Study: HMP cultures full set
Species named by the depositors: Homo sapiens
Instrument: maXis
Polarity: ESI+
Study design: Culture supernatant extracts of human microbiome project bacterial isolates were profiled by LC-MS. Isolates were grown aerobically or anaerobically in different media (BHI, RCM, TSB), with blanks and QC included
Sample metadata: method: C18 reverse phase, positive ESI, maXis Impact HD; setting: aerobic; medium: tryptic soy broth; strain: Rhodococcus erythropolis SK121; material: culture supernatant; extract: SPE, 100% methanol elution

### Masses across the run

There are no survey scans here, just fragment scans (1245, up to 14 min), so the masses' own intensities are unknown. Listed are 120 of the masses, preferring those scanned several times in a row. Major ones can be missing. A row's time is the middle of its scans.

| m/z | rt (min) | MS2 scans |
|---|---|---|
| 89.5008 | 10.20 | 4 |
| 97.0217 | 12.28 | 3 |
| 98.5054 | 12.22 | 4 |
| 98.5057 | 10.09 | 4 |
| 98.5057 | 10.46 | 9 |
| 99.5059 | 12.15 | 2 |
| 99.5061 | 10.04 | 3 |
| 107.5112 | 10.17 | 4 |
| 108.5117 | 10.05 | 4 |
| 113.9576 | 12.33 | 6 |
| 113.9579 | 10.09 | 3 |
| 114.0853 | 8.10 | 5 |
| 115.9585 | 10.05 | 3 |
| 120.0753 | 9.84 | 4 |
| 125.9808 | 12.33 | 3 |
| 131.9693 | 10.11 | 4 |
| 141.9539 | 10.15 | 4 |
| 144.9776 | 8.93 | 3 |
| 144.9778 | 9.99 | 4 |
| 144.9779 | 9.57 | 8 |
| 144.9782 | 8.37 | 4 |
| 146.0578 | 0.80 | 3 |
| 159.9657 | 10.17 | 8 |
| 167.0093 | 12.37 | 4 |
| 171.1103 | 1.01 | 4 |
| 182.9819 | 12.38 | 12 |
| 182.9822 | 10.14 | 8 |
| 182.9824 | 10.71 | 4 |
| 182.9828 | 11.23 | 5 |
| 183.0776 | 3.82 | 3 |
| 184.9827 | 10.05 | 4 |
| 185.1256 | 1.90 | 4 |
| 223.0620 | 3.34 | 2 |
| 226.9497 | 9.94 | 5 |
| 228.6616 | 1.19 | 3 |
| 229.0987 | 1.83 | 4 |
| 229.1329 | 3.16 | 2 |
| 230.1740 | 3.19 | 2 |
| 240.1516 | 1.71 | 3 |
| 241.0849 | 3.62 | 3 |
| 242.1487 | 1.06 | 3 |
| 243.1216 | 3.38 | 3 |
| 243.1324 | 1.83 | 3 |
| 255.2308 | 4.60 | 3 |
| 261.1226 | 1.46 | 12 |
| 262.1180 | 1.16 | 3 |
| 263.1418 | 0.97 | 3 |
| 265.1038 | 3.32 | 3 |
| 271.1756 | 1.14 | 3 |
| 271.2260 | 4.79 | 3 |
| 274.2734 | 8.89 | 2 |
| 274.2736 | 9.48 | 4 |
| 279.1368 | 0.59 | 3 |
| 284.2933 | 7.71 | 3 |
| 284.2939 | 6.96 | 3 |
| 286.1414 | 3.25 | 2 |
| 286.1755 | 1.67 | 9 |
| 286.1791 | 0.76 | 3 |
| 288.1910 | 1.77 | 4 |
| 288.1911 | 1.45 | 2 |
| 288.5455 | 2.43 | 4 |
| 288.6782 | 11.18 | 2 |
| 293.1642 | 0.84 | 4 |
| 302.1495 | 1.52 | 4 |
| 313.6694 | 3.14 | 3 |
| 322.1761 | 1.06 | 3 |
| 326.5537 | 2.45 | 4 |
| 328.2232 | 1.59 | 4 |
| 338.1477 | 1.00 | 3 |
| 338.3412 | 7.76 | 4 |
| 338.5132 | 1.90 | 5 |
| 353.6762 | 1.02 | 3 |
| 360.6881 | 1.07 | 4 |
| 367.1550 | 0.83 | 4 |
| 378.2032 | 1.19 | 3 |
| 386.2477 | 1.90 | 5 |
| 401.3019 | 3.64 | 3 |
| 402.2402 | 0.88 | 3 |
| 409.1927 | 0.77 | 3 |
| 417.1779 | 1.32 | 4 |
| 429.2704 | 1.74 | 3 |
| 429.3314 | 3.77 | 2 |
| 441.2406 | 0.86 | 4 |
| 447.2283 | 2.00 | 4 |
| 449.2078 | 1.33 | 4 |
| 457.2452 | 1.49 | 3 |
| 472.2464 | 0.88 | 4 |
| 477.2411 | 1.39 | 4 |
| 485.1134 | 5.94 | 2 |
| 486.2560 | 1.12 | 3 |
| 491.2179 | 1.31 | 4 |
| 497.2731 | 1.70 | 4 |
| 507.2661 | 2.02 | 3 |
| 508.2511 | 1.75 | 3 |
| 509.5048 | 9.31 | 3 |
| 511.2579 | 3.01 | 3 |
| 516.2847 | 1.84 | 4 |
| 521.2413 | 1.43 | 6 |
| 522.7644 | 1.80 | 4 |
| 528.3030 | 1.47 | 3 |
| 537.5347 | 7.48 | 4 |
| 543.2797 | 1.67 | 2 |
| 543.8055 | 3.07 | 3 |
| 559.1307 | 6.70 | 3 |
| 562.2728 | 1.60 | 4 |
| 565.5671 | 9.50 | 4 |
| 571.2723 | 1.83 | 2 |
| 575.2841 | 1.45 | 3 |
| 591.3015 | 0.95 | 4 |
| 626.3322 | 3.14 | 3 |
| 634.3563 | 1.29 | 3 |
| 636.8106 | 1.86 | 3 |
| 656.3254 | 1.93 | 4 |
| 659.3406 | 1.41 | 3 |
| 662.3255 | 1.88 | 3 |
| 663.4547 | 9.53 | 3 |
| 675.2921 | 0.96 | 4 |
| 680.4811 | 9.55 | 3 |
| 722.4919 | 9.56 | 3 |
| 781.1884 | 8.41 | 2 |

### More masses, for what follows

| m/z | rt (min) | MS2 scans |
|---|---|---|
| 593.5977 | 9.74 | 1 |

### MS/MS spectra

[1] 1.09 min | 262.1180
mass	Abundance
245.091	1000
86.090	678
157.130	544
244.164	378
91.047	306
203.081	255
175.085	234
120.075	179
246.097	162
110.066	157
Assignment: C13H16N3O3+; most likely C13H15N3O3 as [M+H]+. No structure assigned. Some main peaks are unassigned, so the spectrum may be mixed.

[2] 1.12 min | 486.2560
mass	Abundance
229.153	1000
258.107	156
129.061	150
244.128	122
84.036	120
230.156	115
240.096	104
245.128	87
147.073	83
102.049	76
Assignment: C21H36N5O8+; most likely C21H35N5O8 as [M+H]+. No structure assigned. Confidence 0.78.
Annotated peaks:
229.153: C11H21N2O3+
240.096: C10H14N3O4+
244.128: C10H18N3O4+
245.128: C14H17N2O2+
258.107: C10H16N3O5+
Ranked candidates for C21H35N5O8 [M+H]+:
CCC(C)C(NC(=O)C1CCCN1C(=O)C(CCC(N)=O)NC(=O)C(N)CCC(=O)O)C(=O)O (in silico) (0.06)
CC(C)CC(NC(=O)C1CCCN1C(=O)C(CCC(N)=O)NC(=O)C(N)CCC(=O)O)C(=O)O (in silico) (0.05)
not listed (0.89)

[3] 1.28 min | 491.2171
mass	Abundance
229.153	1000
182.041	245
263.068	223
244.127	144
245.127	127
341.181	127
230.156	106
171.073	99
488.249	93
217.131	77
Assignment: C20H35N4O8S+; most likely C20H34N4O8S as [M+H]+. No structure assigned. Confidence 0.97. Class: Polypeptides.
Annotated peaks:
182.041: C3H8N3O6+
229.153: C11H21N2O3+
245.127: C14H17N2O2+

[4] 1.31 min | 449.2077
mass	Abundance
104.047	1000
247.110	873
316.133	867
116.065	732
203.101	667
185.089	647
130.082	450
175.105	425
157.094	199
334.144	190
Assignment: Tentatively CSCCC(NC(=O)C(NC(=O)C(N)C(C)O)C(C)O)C(=O)N1CCCC1C(=O)O or a related isomer (C18H32N4O7S, [M+H]+). Confidence 0.58. Class: Carboxylic acids and derivatives.
Annotated peaks:
203.101: C8H15N2O4+
247.110: C10H19N2O3S+
316.133: C13H22N3O4S+

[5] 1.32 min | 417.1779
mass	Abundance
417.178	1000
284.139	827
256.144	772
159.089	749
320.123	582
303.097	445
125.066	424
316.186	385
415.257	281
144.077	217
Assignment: [M+H]+ of C20H24N4O6; probably O=C(O)CC(NC(=O)C(Cc1c[nH]c2ccccc12)NC(=O)C1CCCN1)C(=O)O or a near isomer. Confidence 0.77.
Annotated peaks:
144.077: C5H10N3O2+
256.144: C15H18N3O+
284.139: C16H18N3O2+
303.097: C15H15N2O5+
316.186: C17H24N4O2+•
320.123: C15H18N3O5+ loss of C5H7NO
417.178: precursor

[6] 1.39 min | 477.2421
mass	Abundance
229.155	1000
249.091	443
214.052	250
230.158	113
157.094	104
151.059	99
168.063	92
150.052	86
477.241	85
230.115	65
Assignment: C20H37N4O7S+; most likely C20H36N4O7S as [M+H]+. No structure assigned. Confidence 0.92. Class: Polypeptides.
Annotated peaks:
151.059: C5H11O5+
214.052: C9H12NO3S+
229.155: C11H21N2O3+
477.241: precursor
Ranked candidates for C20H36N4O7S [M+H]+:
CCC(C)C(NC(=O)C1CCCN1C(=O)C(CCS(C)=O)NC(=O)C(N)C(C)O)C(=O)O (in silico) (0.08)
CC(C)CC(NC(=O)C1CCCN1C(=O)C(CCS(C)=O)NC(=O)C(N)C(C)O)C(=O)O (in silico) (0.03)
not listed (0.89)

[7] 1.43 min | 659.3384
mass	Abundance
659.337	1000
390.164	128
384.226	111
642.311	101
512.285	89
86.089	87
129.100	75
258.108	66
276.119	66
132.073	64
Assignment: C27H47N8O11+; most likely C27H46N8O11 as [M+H]+. No structure assigned. Confidence 0.93. Class: Polypeptides.
Annotated peaks:
384.226: C22H30N3O3+
642.311: C27H44N7O11+ loss of NH3
659.337: precursor

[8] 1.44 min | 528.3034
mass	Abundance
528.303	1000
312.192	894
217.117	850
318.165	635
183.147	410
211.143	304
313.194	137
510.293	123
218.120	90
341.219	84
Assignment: C24H42N5O8+; most likely C24H41N5O8 as [M+H]+. No structure assigned. Confidence 0.99. Class: Polypeptides.
Annotated peaks:
211.143: C11H19N2O2+
217.117: C9H17N2O4+
312.192: C15H26N3O4+
318.165: C13H24N3O6+
510.293: C24H40N5O7+ loss of H2O
528.303: precursor
Ranked candidates for C24H41N5O8 [M+H]+:
CCC(C)C(NC(=O)C1CCCN1)C(=O)NC(C(=O)N1CCCC1C(=O)NC(C(=O)O)C(C)O)C(C)O (in silico) (0.08)
CC(C)CC(NC(=O)C1CCCN1)C(=O)NC(C(=O)N1CCCC1C(=O)NC(C(=O)O)C(C)O)C(C)O (in silico) (0.05)
not listed (0.87)

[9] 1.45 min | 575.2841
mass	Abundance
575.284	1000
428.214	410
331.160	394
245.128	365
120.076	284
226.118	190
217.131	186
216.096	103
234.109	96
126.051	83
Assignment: [M+H]+ of C27H38N6O8; probably NC(=O)CCC(NC(=O)C1CCCN1C(=O)C1CCCN1C(=O)C(N)Cc1ccccc1)C(=O)NC(CO)C(=O)O or a near isomer. Confidence 0.75. Class: Polypeptides.
Annotated peaks:
120.076: C3H10N3O2+
226.118: C10H16N3O3+
245.128: C14H17N2O2+
331.160: C13H23N4O6+
575.284: precursor

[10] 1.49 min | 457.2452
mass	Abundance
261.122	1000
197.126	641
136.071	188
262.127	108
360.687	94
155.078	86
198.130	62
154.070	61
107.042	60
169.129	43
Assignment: Tentatively Mabetailiamide, CC(C)C1NC(=O)C2CCCN2C(=O)C(Cc2ccc(O)cc2)NC(=O)C2CCCN2C1=O or a related isomer (C24H32N4O5, [M+H]+). Confidence 0.54. Class: Carboxylic acids and derivatives.
Annotated peaks:
136.071: C3H10N3O3+
154.070: C4H12NO5+
261.122: C14H17N2O3+

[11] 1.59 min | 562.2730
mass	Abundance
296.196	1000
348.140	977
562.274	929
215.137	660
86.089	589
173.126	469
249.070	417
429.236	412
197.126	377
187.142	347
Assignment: C23H40N5O11+; most likely C23H39N5O11 as [M+H]+. No structure assigned. Confidence 0.97. Class: Carboxylic acids and derivatives.
Annotated peaks:
296.196: C15H26N3O3+
348.140: C13H22N3O8+
562.274: precursor

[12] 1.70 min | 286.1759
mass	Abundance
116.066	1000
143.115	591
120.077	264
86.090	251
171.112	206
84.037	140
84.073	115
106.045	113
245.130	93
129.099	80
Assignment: C13H24N3O4+; most likely C13H23N3O4 as [M+H]+. No structure assigned. Some main peaks are unassigned, so the spectrum may be mixed.

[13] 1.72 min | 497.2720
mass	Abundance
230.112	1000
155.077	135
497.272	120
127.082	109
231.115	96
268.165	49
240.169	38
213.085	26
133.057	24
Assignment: Tentatively CCC(C)C(NC(=O)C1CCCN1C(=O)CN)C(=O)N1CCCC1C(=O)NC(CC(N)=O)C(=O)O or a related isomer (C22H36N6O7, [M+H]+). Confidence 0.52. Class: Polypeptides.
Annotated peaks:
230.112: C9H16N3O4+
268.165: C13H22N3O3+
497.272: precursor

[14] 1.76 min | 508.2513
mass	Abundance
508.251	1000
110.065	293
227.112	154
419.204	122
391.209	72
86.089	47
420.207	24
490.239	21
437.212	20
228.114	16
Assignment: C22H34N7O7+; most likely C22H33N7O7 as [M+H]+. No structure assigned. A better scan would help confirm this. Confidence 0.87.
Annotated peaks:
391.209: C18H27N6O4+
419.204: C19H27N6O5+ loss of C3H7NO2
437.212: C19H29N6O6+ loss of C3H5NO
490.239: C22H32N7O6+ loss of H2O
508.251: precursor
Ranked candidates for C22H33N7O7 [M+H]+:
CCC(C)C(NC(=O)CNC(=O)C1CCC(=O)N1)C(=O)NC(Cc1cnc[nH]1)C(=O)NC(C)C(=O)O (in silico) (0.17)
not listed (0.83)

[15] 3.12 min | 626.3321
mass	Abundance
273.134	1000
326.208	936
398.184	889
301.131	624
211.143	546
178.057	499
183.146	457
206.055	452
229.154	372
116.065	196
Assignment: C31H44N7O7+; most likely C31H43N7O7 as [M+H]+. No structure assigned. Confidence 0.96. Class: Carboxylic acids and derivatives.
Annotated peaks:
206.055: C9H8N3O3+
211.143: C11H19N2O2+
229.154: C11H21N2O3+
398.184: C20H24N5O4+

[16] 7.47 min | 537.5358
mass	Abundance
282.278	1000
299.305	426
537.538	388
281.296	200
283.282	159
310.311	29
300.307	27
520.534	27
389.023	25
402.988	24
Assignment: Tentatively N-[2-(hexadecanoylamino)ethyl]hexadecanamide, CCCCCCCCCCCCCCCC(=O)NCCNC(=O)CCCCCCCCCCCCCCC or a related isomer (C34H68N2O2, [M+H]+). Confidence 0.66. Class: Fatty Acyls.
Annotated peaks:
281.296: C18H37N2+
282.278: C18H36NO+
299.305: C18H39N2O+
537.538: precursor

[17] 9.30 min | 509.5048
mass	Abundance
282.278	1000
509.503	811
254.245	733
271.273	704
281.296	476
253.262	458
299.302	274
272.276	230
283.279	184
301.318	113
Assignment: [M+H]+ of C32H64N2O2; probably N-[2-(tetradecanoylamino)ethyl]hexadecanamide, CCCCCCCCCCCCCCCC(=O)NCCNC(=O)CCCCCCCCCCCCC or a near isomer. Confidence 0.75. Class: Fatty Acyls.
Annotated peaks:
253.262: C16H33N2+
271.273: C16H35N2O+
281.296: C18H37N2+
282.278: C18H36NO+
301.318: C18H41N2O+
509.503: precursor

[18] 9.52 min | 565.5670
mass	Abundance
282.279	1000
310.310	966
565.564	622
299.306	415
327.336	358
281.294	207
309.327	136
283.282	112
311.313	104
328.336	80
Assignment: [M+H]+ of C36H72N2O2; probably N-[2-(hexadecanoylamino)ethyl]octadecanamide, CCCCCCCCCCCCCCCCCC(=O)NCCNC(=O)CCCCCCCCCCCCCCC or a near isomer. Confidence 0.73. Class: Fatty Acyls.
Annotated peaks:
281.294: C18H37N2+
282.279: C18H36NO+
299.306: C18H39N2O+
309.327: C20H41N2+
310.310: C20H40NO+
327.336: C20H43N2O+
565.564: precursor

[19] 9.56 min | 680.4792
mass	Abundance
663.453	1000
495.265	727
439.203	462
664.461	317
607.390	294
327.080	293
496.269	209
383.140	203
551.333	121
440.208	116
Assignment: [M+NH4]+ of C42H63O4P, probably Tris(2,4-di-tert-butylphenyl)phosphate, CC(C)(C)c1ccc(OP(=O)(Oc2ccc(C(C)(C)C)cc2C(C)(C)C)Oc2ccc(C(C)(C)C)cc2C(C)(C)C)c(C(C)(C)C)c1. Confidence 0.83. Class: Organic phosphoric acids and derivatives.
Annotated peaks:
383.140: C22H24O4P+
439.203: C26H32O4P+
495.265: C30H40O4P+
607.390: C38H56O4P+ loss of C4H11N
663.453: C42H64O4P+ loss of NH3
664.461: C42H65O4P+•
Ranked candidates for C42H63O4P [M+NH4]+:
Tris(2,4-di-tert-butylphenyl)phosphate, CC(C)(C)c1ccc(OP(=O)(Oc2ccc(C(C)(C)C)cc2C(C)(C)C)Oc2ccc(C(C)(C)C)cc2C(C)(C)C)c(C(C)(C)C)c1 (0.83)
not listed (0.17)

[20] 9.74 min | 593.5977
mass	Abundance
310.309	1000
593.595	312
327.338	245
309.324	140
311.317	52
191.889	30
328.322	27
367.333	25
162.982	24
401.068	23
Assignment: [M+H]+ of C38H76N2O2; probably CCCCCCCCCCCCCCCCCC(=O)NCCNC(=O)CCCCCCCCCCCCCCCCC or a near isomer. Confidence 0.73. Class: Fatty Acyls.
Annotated peaks:
309.324: C20H41N2+
310.309: C20H40NO+
327.338: C20H43N2O+
593.595: precursor

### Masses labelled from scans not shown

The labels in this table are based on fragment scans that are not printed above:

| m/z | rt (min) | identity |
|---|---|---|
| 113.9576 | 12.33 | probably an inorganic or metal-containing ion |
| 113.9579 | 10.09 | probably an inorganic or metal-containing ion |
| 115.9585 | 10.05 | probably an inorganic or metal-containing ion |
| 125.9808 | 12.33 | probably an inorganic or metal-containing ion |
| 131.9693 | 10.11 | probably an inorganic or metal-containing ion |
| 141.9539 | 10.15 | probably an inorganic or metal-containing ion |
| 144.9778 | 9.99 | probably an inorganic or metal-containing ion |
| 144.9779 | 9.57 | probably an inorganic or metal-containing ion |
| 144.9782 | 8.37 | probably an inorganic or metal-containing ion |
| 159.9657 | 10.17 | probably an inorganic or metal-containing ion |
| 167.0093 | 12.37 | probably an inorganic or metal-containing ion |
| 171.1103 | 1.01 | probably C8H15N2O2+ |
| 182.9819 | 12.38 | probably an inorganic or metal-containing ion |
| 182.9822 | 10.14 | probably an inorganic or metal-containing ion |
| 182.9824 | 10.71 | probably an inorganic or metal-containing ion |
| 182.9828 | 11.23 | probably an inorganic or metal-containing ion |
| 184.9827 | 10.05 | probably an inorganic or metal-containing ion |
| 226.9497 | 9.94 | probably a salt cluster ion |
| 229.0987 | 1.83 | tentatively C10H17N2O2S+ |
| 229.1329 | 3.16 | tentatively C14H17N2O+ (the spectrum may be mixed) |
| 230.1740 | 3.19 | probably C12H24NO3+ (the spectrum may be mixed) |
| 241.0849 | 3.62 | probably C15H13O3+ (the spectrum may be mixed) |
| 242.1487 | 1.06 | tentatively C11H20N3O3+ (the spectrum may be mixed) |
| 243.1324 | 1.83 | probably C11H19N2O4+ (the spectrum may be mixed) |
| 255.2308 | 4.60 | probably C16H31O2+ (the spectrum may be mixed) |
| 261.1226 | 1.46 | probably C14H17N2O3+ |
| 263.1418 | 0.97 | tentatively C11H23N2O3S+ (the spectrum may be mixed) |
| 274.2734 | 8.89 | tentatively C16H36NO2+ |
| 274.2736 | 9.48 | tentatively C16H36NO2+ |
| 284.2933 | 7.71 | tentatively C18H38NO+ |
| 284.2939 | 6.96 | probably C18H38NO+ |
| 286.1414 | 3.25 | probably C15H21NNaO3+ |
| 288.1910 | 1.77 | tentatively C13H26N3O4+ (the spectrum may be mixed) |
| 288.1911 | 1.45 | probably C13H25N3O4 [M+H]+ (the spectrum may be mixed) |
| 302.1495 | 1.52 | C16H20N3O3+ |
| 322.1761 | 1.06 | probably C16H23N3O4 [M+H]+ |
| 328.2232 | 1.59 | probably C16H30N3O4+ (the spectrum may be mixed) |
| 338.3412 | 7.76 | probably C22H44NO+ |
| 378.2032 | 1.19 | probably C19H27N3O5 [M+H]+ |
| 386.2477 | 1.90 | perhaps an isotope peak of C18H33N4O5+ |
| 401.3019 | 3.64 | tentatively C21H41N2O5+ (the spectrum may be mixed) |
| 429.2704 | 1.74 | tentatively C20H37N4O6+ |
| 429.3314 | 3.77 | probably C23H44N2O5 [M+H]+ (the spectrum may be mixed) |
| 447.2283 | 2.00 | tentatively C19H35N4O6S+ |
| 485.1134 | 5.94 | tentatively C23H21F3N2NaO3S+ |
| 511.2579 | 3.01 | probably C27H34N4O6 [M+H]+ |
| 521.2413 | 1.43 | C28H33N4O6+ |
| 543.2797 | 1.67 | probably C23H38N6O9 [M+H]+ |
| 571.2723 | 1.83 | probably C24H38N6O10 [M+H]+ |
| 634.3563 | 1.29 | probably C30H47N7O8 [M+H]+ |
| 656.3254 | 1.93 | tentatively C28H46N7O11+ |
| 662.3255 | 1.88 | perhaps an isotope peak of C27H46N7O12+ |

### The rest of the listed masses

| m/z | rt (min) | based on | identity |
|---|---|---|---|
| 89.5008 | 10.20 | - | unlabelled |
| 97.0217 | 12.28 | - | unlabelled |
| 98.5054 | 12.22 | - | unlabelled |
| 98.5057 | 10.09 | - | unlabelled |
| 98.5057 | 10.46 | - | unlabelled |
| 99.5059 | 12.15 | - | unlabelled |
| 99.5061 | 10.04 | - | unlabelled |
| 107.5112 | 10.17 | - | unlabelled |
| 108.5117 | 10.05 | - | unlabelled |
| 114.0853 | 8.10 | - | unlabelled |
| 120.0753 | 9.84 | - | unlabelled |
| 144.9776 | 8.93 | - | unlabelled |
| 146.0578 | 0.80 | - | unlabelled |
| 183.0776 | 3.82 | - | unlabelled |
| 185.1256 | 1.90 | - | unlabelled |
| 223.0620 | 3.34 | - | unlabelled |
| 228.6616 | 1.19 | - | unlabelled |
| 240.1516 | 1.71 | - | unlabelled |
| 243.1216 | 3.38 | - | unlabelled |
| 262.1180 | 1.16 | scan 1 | probably C13H15N3O3 [M+H]+ (the spectrum may be mixed) |
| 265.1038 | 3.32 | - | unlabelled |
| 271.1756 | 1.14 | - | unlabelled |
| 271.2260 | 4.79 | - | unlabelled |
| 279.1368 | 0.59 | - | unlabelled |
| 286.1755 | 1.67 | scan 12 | probably C13H23N3O4 [M+H]+ (the spectrum may be mixed) |
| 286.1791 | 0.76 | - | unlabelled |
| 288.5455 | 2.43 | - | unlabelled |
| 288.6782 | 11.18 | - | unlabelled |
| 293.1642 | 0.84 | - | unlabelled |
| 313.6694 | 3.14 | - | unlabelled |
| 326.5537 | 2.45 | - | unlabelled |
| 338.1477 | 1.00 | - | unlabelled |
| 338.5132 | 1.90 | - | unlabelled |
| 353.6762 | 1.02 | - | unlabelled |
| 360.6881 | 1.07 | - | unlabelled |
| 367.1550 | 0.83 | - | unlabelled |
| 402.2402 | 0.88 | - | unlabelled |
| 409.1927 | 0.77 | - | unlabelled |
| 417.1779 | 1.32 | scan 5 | likely O=C(O)CC(NC(=O)C(Cc1c[nH]c2ccccc12)NC(=O)C1CCCN1)C(=O)O or an isomer, C20H24N4O6 [M+H]+ |
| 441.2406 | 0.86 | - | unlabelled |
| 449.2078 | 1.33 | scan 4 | tentatively CSCCC(NC(=O)C(NC(=O)C(N)C(C)O)C(C)O)C(=O)N1CCCC1C(=O)O or an isomer, C18H32N4O7S [M+H]+ |
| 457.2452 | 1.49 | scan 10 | tentatively Mabetailiamide or an isomer, C24H32N4O5 [M+H]+ |
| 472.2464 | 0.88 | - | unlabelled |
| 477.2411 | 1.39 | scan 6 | probably C20H36N4O7S [M+H]+ |
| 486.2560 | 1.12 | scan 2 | probably C21H35N5O8 [M+H]+ |
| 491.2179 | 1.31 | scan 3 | probably C20H34N4O8S [M+H]+ |
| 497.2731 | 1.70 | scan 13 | tentatively CCC(C)C(NC(=O)C1CCCN1C(=O)CN)C(=O)N1CCCC1C(=O)NC(CC(N)=O)C(=O)O or an isomer, C22H36N6O7 [M+H]+ |
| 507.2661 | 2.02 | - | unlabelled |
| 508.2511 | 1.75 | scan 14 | probably C22H33N7O7 [M+H]+ |
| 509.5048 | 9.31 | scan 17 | likely N-[2-(tetradecanoylamino)ethyl]hexadecanamide or an isomer, C32H64N2O2 [M+H]+, usually a lab contaminant |
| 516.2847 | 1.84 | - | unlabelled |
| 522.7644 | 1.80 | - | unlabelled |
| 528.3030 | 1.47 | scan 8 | probably C24H41N5O8 [M+H]+ |
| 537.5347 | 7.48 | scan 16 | tentatively N-[2-(hexadecanoylamino)ethyl]hexadecanamide or an isomer, C34H68N2O2 [M+H]+, usually a lab contaminant |
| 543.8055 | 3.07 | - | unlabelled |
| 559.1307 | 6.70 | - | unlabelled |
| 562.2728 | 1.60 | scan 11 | probably C23H39N5O11 [M+H]+ |
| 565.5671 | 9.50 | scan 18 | likely N-[2-(hexadecanoylamino)ethyl]octadecanamide or an isomer, C36H72N2O2 [M+H]+, usually a lab contaminant |
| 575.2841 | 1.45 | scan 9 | likely NC(=O)CCC(NC(=O)C1CCCN1C(=O)C1CCCN1C(=O)C(N)Cc1ccccc1)C(=O)NC(CO)C(=O)O or an isomer, C27H38N6O8 [M+H]+ |
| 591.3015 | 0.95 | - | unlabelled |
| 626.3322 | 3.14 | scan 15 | probably C31H43N7O7 [M+H]+ |
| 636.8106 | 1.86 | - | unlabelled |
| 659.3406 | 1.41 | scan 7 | probably C27H46N8O11 [M+H]+ |
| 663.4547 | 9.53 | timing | probably [M+H]+ of the molecule that gives 680.4811 (likely Tris(2,4-di-tert-butylphenyl)phosphate), usually a lab contaminant |
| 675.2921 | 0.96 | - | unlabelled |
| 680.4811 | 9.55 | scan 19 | likely Tris(2,4-di-tert-butylphenyl)phosphate, C42H63O4P [M+NH4]+, usually a lab contaminant |
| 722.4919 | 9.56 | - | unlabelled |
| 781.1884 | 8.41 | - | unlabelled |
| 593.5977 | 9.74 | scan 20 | likely CCCCCCCCCCCCCCCCCC(=O)NCCNC(=O)CCCCCCCCCCCCCCCCC or an isomer, C38H76N2O2 [M+H]+, usually a lab contaminant |

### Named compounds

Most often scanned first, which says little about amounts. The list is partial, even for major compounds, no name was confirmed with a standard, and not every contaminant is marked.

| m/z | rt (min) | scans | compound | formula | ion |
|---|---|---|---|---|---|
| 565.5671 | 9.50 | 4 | likely N-[2-(hexadecanoylamino)ethyl]octadecanamide or an isomer, usually a lab contaminant | C36H72N2O2 | [M+H]+ |
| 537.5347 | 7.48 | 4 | tentatively N-[2-(hexadecanoylamino)ethyl]hexadecanamide or an isomer, usually a lab contaminant | C34H68N2O2 | [M+H]+ |
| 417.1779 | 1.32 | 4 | likely O=C(O)CC(NC(=O)C(Cc1c[nH]c2ccccc12)NC(=O)C1CCCN1)C(=O)O or an isomer | C20H24N4O6 | [M+H]+ |
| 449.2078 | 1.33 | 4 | tentatively CSCCC(NC(=O)C(NC(=O)C(N)C(C)O)C(C)O)C(=O)N1CCCC1C(=O)O or an isomer | C18H32N4O7S | [M+H]+ |
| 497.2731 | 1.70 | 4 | tentatively CCC(C)C(NC(=O)C1CCCN1C(=O)CN)C(=O)N1CCCC1C(=O)NC(CC(N)=O)C(=O)O or an isomer | C22H36N6O7 | [M+H]+ |
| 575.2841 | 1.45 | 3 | likely NC(=O)CCC(NC(=O)C1CCCN1C(=O)C1CCCN1C(=O)C(N)Cc1ccccc1)C(=O)NC(CO)C(=O)O or an isomer | C27H38N6O8 | [M+H]+ |
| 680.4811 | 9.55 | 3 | likely Tris(2,4-di-tert-butylphenyl)phosphate, usually a lab contaminant | C42H63O4P | [M+NH4]+ |
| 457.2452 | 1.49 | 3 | tentatively Mabetailiamide or an isomer | C24H32N4O5 | [M+H]+ |
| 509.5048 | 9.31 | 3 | likely N-[2-(tetradecanoylamino)ethyl]hexadecanamide or an isomer, usually a lab contaminant | C32H64N2O2 | [M+H]+ |
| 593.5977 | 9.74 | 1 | likely CCCCCCCCCCCCCCCCCC(=O)NCCNC(=O)CCCCCCCCCCCCCCCCC or an isomer, usually a lab contaminant | C38H76N2O2 | [M+H]+ |